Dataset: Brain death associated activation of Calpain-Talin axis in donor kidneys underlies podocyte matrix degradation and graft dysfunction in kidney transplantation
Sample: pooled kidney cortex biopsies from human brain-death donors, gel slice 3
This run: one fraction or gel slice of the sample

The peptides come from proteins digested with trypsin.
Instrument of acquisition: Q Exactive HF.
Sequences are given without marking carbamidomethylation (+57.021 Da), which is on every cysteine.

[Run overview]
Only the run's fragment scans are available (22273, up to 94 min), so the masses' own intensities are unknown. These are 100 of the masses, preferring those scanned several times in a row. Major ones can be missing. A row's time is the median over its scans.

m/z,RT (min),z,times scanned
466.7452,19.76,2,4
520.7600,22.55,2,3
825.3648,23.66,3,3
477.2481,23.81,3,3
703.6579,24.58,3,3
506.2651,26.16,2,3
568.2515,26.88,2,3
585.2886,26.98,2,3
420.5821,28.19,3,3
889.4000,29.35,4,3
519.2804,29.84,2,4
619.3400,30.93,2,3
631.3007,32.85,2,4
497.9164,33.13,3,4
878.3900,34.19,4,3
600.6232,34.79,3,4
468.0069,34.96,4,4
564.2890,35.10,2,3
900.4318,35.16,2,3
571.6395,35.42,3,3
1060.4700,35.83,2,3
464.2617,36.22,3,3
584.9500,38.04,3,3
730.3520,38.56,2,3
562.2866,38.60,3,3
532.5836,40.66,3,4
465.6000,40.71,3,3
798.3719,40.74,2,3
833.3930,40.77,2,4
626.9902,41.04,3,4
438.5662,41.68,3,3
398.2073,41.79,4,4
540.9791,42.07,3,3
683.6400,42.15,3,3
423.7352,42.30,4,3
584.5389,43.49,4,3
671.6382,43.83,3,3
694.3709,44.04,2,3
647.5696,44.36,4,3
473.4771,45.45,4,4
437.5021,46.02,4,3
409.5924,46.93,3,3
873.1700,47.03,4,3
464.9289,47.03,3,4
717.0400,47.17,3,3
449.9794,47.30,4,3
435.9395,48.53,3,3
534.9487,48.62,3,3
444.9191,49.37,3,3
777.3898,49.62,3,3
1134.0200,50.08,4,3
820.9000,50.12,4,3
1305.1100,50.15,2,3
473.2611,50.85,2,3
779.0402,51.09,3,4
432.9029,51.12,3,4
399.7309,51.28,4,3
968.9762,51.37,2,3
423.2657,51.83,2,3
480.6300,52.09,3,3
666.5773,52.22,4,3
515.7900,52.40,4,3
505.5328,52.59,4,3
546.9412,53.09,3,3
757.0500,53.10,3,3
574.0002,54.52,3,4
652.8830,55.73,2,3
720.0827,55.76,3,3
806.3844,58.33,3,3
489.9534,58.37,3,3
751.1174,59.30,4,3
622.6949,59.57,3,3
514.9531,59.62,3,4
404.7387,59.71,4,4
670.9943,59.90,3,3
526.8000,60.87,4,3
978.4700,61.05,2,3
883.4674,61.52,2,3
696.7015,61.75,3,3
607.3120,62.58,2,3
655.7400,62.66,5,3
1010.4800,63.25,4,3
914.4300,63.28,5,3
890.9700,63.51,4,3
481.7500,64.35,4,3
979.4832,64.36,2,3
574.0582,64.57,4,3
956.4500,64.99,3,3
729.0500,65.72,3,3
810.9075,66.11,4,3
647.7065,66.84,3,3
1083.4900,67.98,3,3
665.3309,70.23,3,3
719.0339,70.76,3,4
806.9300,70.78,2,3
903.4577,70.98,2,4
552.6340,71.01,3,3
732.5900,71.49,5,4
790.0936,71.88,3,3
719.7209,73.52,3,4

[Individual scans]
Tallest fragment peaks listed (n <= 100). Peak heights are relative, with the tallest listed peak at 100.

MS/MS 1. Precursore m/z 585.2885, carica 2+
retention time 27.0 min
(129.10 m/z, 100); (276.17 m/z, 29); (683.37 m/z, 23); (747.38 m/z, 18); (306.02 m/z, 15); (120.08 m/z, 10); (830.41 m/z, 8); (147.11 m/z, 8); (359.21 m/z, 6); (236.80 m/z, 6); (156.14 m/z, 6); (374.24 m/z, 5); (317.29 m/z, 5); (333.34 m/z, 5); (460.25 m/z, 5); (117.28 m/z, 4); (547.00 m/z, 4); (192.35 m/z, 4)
Peak annotations:
147.11	y1
374.24	y3
747.38	y6
276.17	b2
129.10	y1-H2O
683.37	y6-CH4SO
830.41	y7-CH4SO
359.21	b3-CH4SO
120.08	imm. F
Peptide: FKM(ox)PEM(ox)NIK
Probability correct: 99%
Protein: Neuroblast differentiation-associated protein AHNAK (AHNAK, Q09666)

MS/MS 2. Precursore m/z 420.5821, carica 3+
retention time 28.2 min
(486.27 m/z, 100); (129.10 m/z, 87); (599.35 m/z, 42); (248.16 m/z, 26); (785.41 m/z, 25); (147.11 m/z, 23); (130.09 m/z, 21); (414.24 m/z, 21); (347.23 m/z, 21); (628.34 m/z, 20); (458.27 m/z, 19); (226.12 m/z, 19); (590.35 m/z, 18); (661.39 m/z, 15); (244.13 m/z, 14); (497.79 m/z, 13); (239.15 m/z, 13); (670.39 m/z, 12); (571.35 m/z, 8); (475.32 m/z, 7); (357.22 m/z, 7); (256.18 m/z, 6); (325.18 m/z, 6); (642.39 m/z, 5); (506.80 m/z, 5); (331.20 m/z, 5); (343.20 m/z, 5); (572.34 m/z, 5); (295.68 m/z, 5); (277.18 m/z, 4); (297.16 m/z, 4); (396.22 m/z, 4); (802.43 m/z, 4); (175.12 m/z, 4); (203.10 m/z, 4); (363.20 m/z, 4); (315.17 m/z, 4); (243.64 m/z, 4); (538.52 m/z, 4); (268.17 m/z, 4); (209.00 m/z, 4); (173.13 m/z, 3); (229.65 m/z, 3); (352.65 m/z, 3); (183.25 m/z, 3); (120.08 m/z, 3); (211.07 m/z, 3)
Peak annotations:
147.11	y1
248.16	y2
347.23	y3
475.32	y4
590.35	y5
295.68	y5²⁺
661.39	y6
331.20	y6²⁺
256.18	b2
357.22	b3
486.27	b4
243.64	b4²⁺
599.35	b5
670.39	b6
785.41	b7
506.80	b9²⁺
129.10	y1-H2O
130.09	y1-NH3
229.65	y4-NH3²⁺
572.34	y5-H2O
239.15	b2-NH3
120.08	b2-NH3²⁺
497.79	b9-H2O²⁺
458.27	a4
642.39	a6
244.13	int. DK
315.17	int. ADK
343.20	int. DKV
414.24	int. ADKV
Peptide: VRTELADKVTK
Probability correct: 99%
Protein: Myosin-9 (MYH9, P35579)

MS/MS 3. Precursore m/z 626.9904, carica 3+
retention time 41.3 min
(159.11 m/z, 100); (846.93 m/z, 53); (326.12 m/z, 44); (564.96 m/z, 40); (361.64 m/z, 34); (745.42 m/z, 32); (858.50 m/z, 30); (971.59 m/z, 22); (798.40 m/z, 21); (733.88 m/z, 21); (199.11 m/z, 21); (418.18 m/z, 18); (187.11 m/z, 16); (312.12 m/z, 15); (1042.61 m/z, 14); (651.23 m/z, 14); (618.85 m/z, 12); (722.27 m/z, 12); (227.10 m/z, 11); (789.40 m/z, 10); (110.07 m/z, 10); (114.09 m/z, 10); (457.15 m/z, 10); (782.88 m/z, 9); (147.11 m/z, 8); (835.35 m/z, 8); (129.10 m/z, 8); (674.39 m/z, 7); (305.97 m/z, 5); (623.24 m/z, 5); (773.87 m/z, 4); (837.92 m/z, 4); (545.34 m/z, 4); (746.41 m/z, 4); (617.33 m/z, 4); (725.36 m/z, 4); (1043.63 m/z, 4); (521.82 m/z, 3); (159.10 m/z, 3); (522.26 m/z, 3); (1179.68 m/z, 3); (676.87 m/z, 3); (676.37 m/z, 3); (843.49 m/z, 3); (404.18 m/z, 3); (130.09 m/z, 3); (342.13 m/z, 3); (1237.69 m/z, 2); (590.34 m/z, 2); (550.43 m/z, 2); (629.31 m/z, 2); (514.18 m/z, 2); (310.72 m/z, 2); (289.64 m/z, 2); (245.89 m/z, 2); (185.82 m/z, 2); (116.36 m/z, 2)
Peak annotations:
147.11	y1
545.34	y4
674.39	y5
745.42	y6
858.50	y7
971.59	y8
1042.61	y9
521.82	y9²⁺
1179.68	y10
590.34	y10²⁺
618.85	y11²⁺
676.37	y12²⁺
733.88	y13²⁺
798.40	y14²⁺
846.93	y15²⁺
564.96	y15³⁺
187.11	b2
129.10	y1-H2O
130.09	y1-NH3
789.40	y14-H2O²⁺
837.92	y15-H2O²⁺
159.11	a2
199.11	int. PE-CO
227.10	int. PE
342.13	int. PED
457.15	int. PEDD
514.18	int. PEDDG
651.23	int. PEDDGH
110.07	imm. H
676.87	y12²⁺ isotope
Peptide: SVPEDDGHALLAERIEK
Probability correct: 99%
Protein: A-kinase anchor protein 12 (AKAP12, Q02952)

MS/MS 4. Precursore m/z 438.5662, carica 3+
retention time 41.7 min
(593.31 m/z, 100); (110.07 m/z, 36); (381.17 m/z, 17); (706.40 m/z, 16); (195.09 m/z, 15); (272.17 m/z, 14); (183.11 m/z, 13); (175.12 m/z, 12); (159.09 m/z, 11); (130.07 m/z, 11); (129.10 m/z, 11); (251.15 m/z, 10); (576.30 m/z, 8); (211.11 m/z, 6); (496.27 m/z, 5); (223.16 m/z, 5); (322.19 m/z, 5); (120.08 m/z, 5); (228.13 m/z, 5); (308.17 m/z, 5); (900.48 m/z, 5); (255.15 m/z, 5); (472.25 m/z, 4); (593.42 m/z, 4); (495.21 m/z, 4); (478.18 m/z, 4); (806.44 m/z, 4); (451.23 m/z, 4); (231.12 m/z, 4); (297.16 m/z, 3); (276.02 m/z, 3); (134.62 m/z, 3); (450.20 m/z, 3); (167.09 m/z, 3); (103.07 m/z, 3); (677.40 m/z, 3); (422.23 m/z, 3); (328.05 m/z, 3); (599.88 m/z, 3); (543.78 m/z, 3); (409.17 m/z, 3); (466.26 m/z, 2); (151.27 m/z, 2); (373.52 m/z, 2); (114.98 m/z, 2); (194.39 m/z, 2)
Peak annotations:
175.12	y1
272.17	y2
496.27	y4
593.31	y5
297.16	y5²⁺
706.40	y6
422.23	y7²⁺
900.48	y8
543.78	y9²⁺
228.13	b2
255.15	y2-NH3
211.11	b2-NH3
167.09	int. GH-CO
195.09	int. GH
223.16	int. HI-CO
251.15	int. HI
308.17	int. GHI
381.17	int. WGH
495.21	int. NWGH
110.07	imm. H
159.09	imm. W
Peptide: LNWGHIPSHPR
Probability correct: 99%
Protein: Basement membrane-specific heparan sulfate proteoglycan core protein (HSPG2, P98160)

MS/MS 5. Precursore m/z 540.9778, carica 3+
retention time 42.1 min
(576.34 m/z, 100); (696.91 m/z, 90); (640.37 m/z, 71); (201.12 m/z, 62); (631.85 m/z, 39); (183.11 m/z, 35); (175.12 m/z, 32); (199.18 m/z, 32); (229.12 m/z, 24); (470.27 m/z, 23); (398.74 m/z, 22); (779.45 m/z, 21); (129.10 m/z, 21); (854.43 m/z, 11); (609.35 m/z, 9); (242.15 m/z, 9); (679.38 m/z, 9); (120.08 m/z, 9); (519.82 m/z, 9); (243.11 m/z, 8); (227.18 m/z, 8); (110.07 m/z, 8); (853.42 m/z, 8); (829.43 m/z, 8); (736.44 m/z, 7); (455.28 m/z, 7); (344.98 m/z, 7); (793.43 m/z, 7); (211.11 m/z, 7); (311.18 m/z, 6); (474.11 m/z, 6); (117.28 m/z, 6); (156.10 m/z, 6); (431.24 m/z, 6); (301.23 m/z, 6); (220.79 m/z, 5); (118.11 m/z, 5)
Peak annotations:
175.12	y1
470.27	y4
398.74	y7²⁺
455.28	y8²⁺
640.37	y11²⁺
696.91	y12²⁺
229.12	b2
576.34	b10²⁺
609.35	y5-NH3
779.45	y7-NH3
631.85	y11-NH3²⁺
211.11	b2-H2O
201.12	a2
242.15	int. LQ
243.11	int. QN
Peptide: EVLQNQLGIRPPTR
Probability correct: 90%
Protein: E3 ubiquitin-protein ligase HUWE1 (HUWE1, Q7Z6Z7)

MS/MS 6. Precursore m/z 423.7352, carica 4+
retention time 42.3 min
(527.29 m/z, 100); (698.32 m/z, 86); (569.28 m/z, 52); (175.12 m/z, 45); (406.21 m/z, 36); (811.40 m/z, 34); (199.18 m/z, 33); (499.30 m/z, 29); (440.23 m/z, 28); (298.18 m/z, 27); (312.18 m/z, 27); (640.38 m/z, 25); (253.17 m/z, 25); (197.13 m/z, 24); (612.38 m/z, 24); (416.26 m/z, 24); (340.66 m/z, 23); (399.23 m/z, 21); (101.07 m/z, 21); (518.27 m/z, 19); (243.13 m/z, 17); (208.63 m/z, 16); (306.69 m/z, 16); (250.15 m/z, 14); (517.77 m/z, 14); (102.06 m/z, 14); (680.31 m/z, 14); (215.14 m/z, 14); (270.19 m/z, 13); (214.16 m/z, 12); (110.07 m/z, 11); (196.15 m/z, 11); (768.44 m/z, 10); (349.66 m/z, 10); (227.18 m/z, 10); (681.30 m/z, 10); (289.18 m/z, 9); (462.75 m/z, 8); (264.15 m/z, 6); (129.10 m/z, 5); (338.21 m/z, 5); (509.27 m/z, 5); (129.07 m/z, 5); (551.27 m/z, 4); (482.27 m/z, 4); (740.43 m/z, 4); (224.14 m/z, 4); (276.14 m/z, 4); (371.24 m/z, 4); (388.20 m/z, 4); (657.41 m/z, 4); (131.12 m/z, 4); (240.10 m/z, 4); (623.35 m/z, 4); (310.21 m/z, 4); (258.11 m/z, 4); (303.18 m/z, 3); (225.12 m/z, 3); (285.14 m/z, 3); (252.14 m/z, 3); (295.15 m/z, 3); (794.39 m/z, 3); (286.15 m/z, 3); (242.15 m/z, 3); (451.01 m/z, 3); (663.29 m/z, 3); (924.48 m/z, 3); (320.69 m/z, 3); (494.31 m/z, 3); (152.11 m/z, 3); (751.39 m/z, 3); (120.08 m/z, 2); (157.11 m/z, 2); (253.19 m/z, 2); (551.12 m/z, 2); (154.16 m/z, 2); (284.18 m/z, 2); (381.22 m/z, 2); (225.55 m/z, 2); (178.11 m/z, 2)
Peak annotations:
175.12	y1
312.18	y2
440.23	y3
569.28	y4
285.14	y4²⁺
698.32	y5
349.66	y5²⁺
811.40	y6
406.21	y6²⁺
924.48	y7
462.75	y7²⁺
270.19	b2
399.23	b3
527.29	b4
264.15	b4²⁺
640.38	b5
320.69	b5²⁺
768.44	b6
157.11	y1-H2O
295.15	y2-NH3
551.27	y4-H2O
276.14	y4-H2O²⁺
680.31	y5-H2O
681.30	y5-NH3
340.66	y5-H2O²⁺
517.77	y8-H2O²⁺
518.27	y8-NH3²⁺
253.17	b2-NH3
381.22	b3-H2O
623.35	b5-NH3
371.24	a3
499.30	a4
612.38	a5
199.18	int. LL-CO
214.16	int. QL-CO
215.14	int. LE-CO
225.12	int. LE-H2O
227.18	int. LL
240.10	int. EQ-H2O
242.15	int. QL
243.13	int. LE
258.11	int. EQ
286.15	int. RE
101.07	imm. Q
102.06	imm. E
110.07	imm. H
Peptide: LREQLQLLEEQHR
Probability correct: 99%
Protein: Plectin (PLEC, Q15149)

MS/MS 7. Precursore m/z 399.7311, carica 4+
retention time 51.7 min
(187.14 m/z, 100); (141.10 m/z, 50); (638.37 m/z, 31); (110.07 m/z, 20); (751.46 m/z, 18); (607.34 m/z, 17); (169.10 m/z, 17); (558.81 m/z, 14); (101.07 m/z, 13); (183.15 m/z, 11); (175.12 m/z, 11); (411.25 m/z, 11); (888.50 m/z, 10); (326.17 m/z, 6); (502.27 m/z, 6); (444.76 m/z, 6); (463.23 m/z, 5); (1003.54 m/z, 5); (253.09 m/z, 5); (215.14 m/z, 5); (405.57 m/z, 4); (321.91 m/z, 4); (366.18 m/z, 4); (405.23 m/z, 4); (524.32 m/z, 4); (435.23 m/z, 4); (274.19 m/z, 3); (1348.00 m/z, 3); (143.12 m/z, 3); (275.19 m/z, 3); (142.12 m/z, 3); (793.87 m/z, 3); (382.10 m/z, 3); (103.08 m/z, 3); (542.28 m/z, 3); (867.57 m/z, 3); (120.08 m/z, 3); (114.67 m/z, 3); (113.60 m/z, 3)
Peak annotations:
175.12	y1
274.19	y2
411.25	y3
524.32	y4
638.37	y5
751.46	y6
444.76	y7²⁺
1003.54	y8
502.27	y8²⁺
558.81	y9²⁺
607.34	y10²⁺
405.23	y10³⁺
215.14	b2
187.14	a2
141.10	int. PA-CO
169.10	int. PA
253.09	int. DH
326.17	int. PLD
366.18	int. LDH
463.23	int. PLDH
110.07	imm. H
405.57	y10³⁺ isotope
Peptide: TLPAPLDHINLHVR
Probability correct: 99%
Protein: Maltase-glucoamylase (MGAM, O43451)

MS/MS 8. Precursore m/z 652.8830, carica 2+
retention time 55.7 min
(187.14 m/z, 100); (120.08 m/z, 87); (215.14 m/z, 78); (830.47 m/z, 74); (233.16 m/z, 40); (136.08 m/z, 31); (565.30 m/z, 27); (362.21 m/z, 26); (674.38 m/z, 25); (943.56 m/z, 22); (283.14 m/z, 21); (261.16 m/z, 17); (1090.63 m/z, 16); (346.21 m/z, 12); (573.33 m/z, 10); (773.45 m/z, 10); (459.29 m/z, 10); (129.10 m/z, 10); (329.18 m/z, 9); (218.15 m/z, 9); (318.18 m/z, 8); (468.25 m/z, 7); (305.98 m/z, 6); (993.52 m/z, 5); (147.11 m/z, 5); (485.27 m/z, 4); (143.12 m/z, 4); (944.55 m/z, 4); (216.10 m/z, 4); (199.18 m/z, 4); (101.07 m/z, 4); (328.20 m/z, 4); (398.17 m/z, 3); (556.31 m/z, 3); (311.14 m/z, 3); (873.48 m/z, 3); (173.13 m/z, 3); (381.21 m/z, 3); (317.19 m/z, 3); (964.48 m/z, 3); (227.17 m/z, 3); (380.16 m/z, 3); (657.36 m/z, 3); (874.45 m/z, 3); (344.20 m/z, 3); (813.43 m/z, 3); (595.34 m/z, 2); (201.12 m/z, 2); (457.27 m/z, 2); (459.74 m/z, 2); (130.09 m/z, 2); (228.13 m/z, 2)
Peak annotations:
147.11	y1
218.15	y2
346.21	y3
459.29	y4
573.33	y5
674.38	y6
773.45	y7
830.47	y8
943.56	y9
1090.63	y10
215.14	b2
362.21	b3
129.10	y1-H2O
130.09	y1-NH3
201.12	y2-NH3
328.20	y3-H2O
329.18	y3-NH3
556.31	y5-NH3
657.36	y6-NH3
344.20	b3-H2O
187.14	a2
216.10	int. TN
228.13	int. NL
233.16	int. LF-CO
261.16	int. LF
318.18	int. FLG
101.07	imm. Q
120.08	imm. F
Peptide: TLFLGVTNLQAK
Probability correct: 99%
Protein: Collagen alpha-1(XIV) chain (COL14A1, Q05707)

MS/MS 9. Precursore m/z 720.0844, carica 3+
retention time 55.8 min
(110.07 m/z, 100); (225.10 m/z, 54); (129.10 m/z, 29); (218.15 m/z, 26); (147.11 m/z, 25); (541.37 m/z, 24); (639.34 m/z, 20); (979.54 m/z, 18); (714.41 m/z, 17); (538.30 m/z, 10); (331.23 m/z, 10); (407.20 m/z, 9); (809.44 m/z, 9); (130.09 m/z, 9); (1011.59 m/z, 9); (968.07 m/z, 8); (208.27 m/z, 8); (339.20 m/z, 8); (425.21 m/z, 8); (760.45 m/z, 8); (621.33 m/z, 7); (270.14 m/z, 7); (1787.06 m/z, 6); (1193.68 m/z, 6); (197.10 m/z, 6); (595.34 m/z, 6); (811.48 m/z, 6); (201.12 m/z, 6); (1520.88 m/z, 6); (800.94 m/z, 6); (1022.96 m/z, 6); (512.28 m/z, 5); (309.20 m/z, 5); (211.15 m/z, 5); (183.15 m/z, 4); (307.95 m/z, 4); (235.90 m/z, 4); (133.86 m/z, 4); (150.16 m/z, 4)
Peak annotations:
147.11	y1
218.15	y2
331.23	y3
541.37	y5
1011.59	y9
760.45	y14²⁺
225.10	b2
425.21	b4
538.30	b5
639.34	b6
809.44	b15²⁺
129.10	y1-H2O
130.09	y1-NH3
201.12	y2-NH3
407.20	b4-H2O
621.33	b6-H2O
197.10	a2
714.41	precursor-NH3³⁺
183.15	int. PL-CO
211.15	int. PL
339.20	int. PLQ
110.07	imm. H
Peptide: HSSLITPLQAVAQRDPIIAK
Probability correct: 90%
Protein: DNA-dependent protein kinase catalytic subunit (PRKDC, P78527)

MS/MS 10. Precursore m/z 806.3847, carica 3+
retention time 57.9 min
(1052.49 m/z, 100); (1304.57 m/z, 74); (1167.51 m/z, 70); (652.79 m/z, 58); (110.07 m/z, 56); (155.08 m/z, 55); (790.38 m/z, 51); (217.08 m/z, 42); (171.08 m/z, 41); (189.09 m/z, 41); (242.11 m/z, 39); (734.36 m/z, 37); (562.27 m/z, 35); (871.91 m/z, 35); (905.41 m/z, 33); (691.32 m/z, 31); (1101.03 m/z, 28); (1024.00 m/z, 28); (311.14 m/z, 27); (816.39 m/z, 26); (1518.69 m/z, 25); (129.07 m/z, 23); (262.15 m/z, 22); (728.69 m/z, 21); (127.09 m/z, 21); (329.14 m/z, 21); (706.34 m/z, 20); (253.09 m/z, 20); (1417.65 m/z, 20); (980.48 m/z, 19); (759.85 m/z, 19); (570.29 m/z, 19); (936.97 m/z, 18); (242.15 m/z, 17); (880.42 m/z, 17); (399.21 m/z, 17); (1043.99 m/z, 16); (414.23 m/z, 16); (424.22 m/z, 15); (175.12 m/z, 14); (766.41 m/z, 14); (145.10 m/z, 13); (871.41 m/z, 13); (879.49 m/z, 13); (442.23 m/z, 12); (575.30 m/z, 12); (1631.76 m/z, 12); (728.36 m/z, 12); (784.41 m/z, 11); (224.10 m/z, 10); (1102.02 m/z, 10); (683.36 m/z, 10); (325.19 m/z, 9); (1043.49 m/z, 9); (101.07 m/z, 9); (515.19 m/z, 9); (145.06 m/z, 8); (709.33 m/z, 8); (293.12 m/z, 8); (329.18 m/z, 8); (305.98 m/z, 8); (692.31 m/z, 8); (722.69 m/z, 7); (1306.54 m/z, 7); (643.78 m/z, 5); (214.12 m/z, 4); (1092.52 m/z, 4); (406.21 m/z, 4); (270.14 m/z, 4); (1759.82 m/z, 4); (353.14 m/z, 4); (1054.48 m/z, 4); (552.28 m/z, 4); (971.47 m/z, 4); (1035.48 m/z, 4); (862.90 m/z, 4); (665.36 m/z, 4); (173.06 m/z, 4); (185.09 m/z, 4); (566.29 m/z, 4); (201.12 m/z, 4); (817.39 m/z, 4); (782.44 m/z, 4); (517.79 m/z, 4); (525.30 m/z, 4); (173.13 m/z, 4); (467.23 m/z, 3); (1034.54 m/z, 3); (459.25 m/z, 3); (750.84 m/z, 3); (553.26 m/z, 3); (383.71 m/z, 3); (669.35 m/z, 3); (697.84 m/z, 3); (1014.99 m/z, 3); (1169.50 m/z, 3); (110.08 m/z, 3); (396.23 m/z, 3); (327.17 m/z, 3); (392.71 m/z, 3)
Peak annotations:
175.12	y1
262.15	y2
399.21	y3
562.27	y4
691.32	y5
790.38	y6
905.41	y7
1167.51	y9
1304.57	y10
652.79	y10²⁺
1417.65	y11
709.33	y11²⁺
1518.69	y12
759.85	y12²⁺
816.39	y13²⁺
1759.82	y14
880.42	y14²⁺
936.97	y15²⁺
980.48	y16²⁺
1024.00	y17²⁺
1101.03	y19²⁺
734.36	y19³⁺
217.08	b2
643.78	y10-H2O²⁺
750.84	y12-H2O²⁺
871.41	y14-H2O²⁺
871.91	y14-NH3²⁺
971.47	y16-H2O²⁺
1014.99	y17-H2O²⁺
1043.99	y18-NH3²⁺
1092.52	y19-NH3²⁺
353.14	b4-H2O
189.09	a2
127.09	int. PG-CO
145.06	int. GS
155.08	int. PG
173.13	int. SI-CO
201.12	int. SI
224.10	int. PGS-H2O
242.11	int. PGS
242.15	int. IQ
253.09	int. HD
329.14	int. PGSS
329.18	int. SIQ
442.23	int. PGSSI
467.23	int. TIHD
515.19	int. HDFD
570.29	int. PGSSIQ
101.07	imm. Q
110.07	imm. H
Peptide: TDPGSSIQLTIHDFDVEYHSR
Probability correct: 99%
Protein: Cubilin (CUBN, O60494)

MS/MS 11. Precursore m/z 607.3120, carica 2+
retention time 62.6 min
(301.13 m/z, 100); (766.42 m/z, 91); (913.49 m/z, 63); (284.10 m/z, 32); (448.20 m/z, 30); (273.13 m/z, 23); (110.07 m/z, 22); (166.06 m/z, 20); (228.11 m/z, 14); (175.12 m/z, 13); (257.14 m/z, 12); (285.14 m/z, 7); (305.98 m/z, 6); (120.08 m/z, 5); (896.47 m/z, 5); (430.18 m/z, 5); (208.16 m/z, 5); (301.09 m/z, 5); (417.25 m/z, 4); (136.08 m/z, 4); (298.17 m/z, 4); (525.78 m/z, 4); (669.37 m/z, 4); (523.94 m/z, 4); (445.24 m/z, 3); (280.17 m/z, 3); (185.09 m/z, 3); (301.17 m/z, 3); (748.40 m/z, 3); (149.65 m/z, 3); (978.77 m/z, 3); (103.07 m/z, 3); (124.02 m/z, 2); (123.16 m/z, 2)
Peak annotations:
175.12	y1
669.37	y5
766.42	y6
913.49	y7
525.78	y8²⁺
301.13	b2
448.20	b3
896.47	y7-NH3
430.18	b3-H2O
273.13	a2
185.09	int. PS
257.14	int. HF-CO
280.17	int. PSL-H2O
285.14	int. HF
298.17	int. PSL
445.24	int. FPSL
110.07	imm. H
120.08	imm. F
136.08	imm. Y
Peptide: YHFPSLFFR
Probability correct: 99%
Protein: Collagen alpha-1(XVIII) chain (COL18A1, P39060)

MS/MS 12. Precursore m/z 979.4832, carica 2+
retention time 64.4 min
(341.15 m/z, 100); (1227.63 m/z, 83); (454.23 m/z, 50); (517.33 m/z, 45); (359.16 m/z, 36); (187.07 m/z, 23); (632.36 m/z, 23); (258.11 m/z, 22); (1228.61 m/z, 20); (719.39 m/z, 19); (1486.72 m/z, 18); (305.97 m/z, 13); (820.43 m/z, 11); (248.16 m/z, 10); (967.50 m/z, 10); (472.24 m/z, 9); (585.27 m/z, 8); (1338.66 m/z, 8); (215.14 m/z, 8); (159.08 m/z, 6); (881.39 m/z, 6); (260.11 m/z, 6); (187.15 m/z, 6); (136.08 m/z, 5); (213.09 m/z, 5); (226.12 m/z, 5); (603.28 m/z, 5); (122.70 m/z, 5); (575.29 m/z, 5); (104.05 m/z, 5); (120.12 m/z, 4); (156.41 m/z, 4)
Peak annotations:
248.16	y2
517.33	y5
632.36	y6
719.39	y7
820.43	y8
967.50	y9
1227.63	y11
1486.72	y13
187.07	b2
258.11	b3
359.16	b4
472.24	b5
603.28	b6
1338.66	y12-NH3
341.15	b4-H2O
454.23	b5-H2O
585.27	b6-H2O
159.08	a2
575.29	a6
187.15	int. TI-CO
215.14	int. TI
226.12	int. QP
260.11	int. MQ
104.05	imm. M
136.08	imm. Y
Peptide: DAATIMQPYFTSN(deam)GLVTK
Probability correct: 99%
Protein: Cytoplasmic dynein 1 heavy chain 1 (DYNC1H1, Q14204)

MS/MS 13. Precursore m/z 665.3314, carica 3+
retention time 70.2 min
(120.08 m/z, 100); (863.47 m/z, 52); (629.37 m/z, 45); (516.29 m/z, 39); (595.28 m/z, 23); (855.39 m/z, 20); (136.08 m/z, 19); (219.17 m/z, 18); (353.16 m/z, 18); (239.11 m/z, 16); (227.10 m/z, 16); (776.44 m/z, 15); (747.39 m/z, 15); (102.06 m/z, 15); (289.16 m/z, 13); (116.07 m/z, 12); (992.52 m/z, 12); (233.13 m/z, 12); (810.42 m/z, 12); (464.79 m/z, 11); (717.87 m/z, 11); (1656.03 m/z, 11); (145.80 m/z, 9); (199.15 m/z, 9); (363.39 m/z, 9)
Peak annotations:
516.29	y4
629.37	y5
776.44	y6
863.47	y7
992.52	y8
239.11	b2
353.16	b3
595.28	b5
855.39	b7
227.10	int. EP
102.06	imm. E
120.08	imm. F
136.08	imm. Y
Peptide: THNLEPYFESFINNLR
Probability correct: 99%
Protein: Keratin, type II cytoskeletal 1 (KRT1, P04264) (or a close relative), a common contaminant

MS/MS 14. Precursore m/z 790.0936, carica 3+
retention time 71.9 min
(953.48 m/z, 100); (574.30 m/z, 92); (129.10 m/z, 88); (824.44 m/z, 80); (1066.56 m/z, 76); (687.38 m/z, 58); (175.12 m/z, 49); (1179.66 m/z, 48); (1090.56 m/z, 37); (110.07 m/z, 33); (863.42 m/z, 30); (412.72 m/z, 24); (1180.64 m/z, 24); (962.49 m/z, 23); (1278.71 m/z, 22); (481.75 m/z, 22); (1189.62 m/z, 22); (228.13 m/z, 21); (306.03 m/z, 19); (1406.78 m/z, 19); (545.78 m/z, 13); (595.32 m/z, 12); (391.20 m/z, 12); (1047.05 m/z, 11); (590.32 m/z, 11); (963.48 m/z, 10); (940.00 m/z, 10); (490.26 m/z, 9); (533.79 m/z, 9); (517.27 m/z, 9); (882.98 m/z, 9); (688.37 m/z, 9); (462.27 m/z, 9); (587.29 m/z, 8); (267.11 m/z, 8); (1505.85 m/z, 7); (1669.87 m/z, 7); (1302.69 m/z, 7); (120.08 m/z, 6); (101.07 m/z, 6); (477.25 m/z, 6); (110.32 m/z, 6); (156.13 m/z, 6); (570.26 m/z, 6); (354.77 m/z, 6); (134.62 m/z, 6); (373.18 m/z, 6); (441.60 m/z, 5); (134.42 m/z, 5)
Peak annotations:
175.12	y1
517.27	y4
574.30	y5
687.38	y6
824.44	y7
412.72	y7²⁺
953.48	y8
477.25	y8²⁺
1066.56	y9
533.79	y9²⁺
1179.66	y10
590.32	y10²⁺
1278.71	y11
1406.78	y12
1505.85	y13
882.98	y16²⁺
940.00	y17²⁺
1047.05	y19²⁺
391.20	b3
490.26	b4
863.42	b8
962.49	b9
481.75	b9²⁺
1090.56	b10
545.78	b10²⁺
1189.62	b11
595.32	b11²⁺
1302.69	b12
373.18	b3-H2O
587.29	b5-NH3
462.27	a4
228.13	int. VQ
267.11	int. EH
101.07	imm. Q
110.07	imm. H
120.08	imm. F
Peptide: KFDVNTSAVQVLIEHIGNLDR
Probability correct: 99%
Protein: Clathrin heavy chain 1 (CLTC, Q00610)

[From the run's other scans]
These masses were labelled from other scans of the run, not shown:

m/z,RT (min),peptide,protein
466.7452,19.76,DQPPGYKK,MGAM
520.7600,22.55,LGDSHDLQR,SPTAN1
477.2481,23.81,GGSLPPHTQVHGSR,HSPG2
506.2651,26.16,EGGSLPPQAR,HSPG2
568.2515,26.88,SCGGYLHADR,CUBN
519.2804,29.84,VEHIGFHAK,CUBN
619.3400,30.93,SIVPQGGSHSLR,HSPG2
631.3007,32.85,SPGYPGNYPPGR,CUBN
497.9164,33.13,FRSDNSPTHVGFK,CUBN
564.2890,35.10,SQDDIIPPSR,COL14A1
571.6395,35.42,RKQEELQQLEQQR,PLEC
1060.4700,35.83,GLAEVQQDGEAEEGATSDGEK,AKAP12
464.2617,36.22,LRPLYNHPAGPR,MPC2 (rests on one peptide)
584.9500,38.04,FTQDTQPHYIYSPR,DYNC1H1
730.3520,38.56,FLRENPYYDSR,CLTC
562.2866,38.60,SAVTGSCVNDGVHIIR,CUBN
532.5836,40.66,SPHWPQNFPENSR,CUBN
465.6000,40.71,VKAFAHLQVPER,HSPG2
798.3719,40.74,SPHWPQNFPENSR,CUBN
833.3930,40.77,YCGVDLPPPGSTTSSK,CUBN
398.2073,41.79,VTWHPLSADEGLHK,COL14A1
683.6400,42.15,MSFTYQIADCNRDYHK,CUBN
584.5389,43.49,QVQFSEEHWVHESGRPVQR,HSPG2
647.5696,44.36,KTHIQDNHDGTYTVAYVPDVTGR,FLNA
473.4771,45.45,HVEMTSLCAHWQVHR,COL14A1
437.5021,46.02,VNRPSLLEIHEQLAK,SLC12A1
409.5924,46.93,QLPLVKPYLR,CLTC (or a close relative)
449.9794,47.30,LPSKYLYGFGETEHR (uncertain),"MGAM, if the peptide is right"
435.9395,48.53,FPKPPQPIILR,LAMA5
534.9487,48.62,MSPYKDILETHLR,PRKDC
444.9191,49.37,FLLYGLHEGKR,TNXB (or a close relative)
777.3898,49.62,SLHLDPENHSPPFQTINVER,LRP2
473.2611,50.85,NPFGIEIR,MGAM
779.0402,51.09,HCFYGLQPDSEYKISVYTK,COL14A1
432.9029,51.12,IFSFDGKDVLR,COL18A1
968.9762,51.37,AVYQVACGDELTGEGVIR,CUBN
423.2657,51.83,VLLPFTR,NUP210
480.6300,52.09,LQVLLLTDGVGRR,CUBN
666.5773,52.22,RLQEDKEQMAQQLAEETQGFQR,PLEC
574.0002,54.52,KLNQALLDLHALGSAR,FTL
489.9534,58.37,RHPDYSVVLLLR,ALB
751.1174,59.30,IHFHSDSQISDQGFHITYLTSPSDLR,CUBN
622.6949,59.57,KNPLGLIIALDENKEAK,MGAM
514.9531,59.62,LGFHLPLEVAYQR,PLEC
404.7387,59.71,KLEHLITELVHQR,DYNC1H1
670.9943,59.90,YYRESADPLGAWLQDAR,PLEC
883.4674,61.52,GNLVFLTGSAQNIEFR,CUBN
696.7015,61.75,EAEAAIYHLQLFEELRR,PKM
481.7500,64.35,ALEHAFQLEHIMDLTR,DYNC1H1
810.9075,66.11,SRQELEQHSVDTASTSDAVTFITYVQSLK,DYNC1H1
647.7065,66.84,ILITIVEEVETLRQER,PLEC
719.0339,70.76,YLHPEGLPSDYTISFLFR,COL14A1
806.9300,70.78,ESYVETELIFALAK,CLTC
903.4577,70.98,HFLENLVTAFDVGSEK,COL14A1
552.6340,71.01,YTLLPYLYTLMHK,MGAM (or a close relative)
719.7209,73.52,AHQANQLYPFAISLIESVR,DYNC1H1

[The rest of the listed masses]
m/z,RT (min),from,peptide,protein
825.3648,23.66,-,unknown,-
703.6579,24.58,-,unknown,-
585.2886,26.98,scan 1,FKM(ox)PEM(ox)NIK,AHNAK
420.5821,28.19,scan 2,VRTELADKVTK,MYH9
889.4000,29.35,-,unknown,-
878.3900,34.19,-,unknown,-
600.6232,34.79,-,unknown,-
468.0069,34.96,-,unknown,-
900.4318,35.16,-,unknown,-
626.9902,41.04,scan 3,SVPEDDGHALLAERIEK,AKAP12
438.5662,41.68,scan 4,LNWGHIPSHPR,HSPG2
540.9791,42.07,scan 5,EVLQNQLGIRPPTR,HUWE1
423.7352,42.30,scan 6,LREQLQLLEEQHR,PLEC
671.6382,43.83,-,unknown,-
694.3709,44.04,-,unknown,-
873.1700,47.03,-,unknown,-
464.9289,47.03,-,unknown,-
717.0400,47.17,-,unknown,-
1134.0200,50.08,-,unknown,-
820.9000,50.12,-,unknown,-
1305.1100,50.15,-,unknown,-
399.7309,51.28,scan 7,TLPAPLDHINLHVR,MGAM
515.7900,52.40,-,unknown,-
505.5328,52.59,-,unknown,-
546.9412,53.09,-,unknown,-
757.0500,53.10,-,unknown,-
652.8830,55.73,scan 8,TLFLGVTNLQAK,COL14A1
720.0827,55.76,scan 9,HSSLITPLQAVAQRDPIIAK,PRKDC
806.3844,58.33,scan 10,TDPGSSIQLTIHDFDVEYHSR,CUBN
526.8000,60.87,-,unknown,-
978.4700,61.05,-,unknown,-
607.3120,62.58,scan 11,YHFPSLFFR,COL18A1
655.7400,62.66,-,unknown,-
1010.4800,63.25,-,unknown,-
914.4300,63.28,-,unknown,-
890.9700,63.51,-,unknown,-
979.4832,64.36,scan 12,DAATIMQPYFTSN(deam)GLVTK,DYNC1H1
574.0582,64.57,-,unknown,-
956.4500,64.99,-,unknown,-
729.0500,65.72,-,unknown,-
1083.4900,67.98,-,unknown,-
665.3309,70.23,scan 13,THNLEPYFESFINNLR,"KRT1 (or a close relative), a contaminant"
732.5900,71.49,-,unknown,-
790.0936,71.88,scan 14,KFDVNTSAVQVLIEHIGNLDR,CLTC

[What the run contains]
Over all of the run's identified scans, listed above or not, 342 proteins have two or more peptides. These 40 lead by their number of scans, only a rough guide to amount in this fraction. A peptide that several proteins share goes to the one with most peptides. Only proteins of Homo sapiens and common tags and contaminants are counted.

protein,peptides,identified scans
"Plectin (PLEC, Q15149)",380,578
"Cytoplasmic dynein 1 heavy chain 1 (DYNC1H1, Q14204)",246,380
"Cubilin (CUBN, O60494)",98,203
"Basement membrane-specific heparan sulfate proteoglycan core protein (HSPG2, P98160)",116,178
"DNA-dependent protein kinase catalytic subunit (PRKDC, P78527)",145,177
"Neuroblast differentiation-associated protein AHNAK (AHNAK, Q09666)",119,148
"Low-density lipoprotein receptor-related protein 2 (LRP2, P98164)",104,138
"Collagen alpha-1(XIV) chain (COL14A1, Q05707)",72,138
"Myosin-9 (MYH9, P35579)",96,126
"Filamin-A (FLNA, P21333)",89,121
"Filamin-B (FLNB, O75369)",88,120
"Clathrin heavy chain 1 (CLTC, Q00610)",69,111
"Spectrin beta chain, non-erythrocytic 1 (SPTBN1, Q01082)",88,106
"Utrophin (UTRN, P46939)",86,103
"Maltase-glucoamylase (MGAM, O43451)",53,98
"Spectrin alpha chain, non-erythrocytic 1 (SPTAN1, Q13813)",83,96
"Talin-1 (TLN1, Q9Y490)",80,90
"Lipopolysaccharide-responsive and beige-like anchor protein (LRBA, P50851)",72,89
"Laminin subunit alpha-5 (LAMA5, O15230)",67,85
"Collagen alpha-3(VI) chain (COL6A3, P12111)",74,84
"A-kinase anchor protein 12 (AKAP12, Q02952)",53,80
"Collagen alpha-1(XII) chain (COL12A1, Q99715)",74,79
"Apolipoprotein B-100 (APOB, P04114)",71,75
"Tenascin-X (TNXB, P22105)",55,73
"Agrin (AGRN, O00468)",51,71
"E3 ubiquitin-protein ligase HUWE1 (HUWE1, Q7Z6Z7)",61,69
"Intermembrane lipid transfer protein VPS13C (VPS13C, Q709C8)",62,65
"Nesprin-2 (SYNE2, Q8WXH0)",55,56
"Golgin subfamily B member 1 (GOLGB1, Q14789)",53,56
"NAD(P) transhydrogenase, mitochondrial (NNT, Q13423)",42,56
"Epiplakin (EPPK1, P58107)",46,54
"Collagen alpha-1(XVIII) chain (COL18A1, P39060)",27,53
"E3 SUMO-protein ligase RanBP2 (RANBP2, P49792)",44,44
"Desmoplakin (DSP, P15924)",40,41
"Huntingtin (HTT, P42858)",35,39
"Keratin, type II cytoskeletal 1 (KRT1, P04264), a common contaminant",29,38
"Nucleoprotein TPR (TPR, P12270)",35,36
"Sodium/potassium-transporting ATPase subunit alpha-1 (ATP1A1, P05023)",30,36
"Solute carrier family 25 member 3 (SLC25A3, Q00325)",22,33
"Myosin-10 (MYH10, P35580)",30,32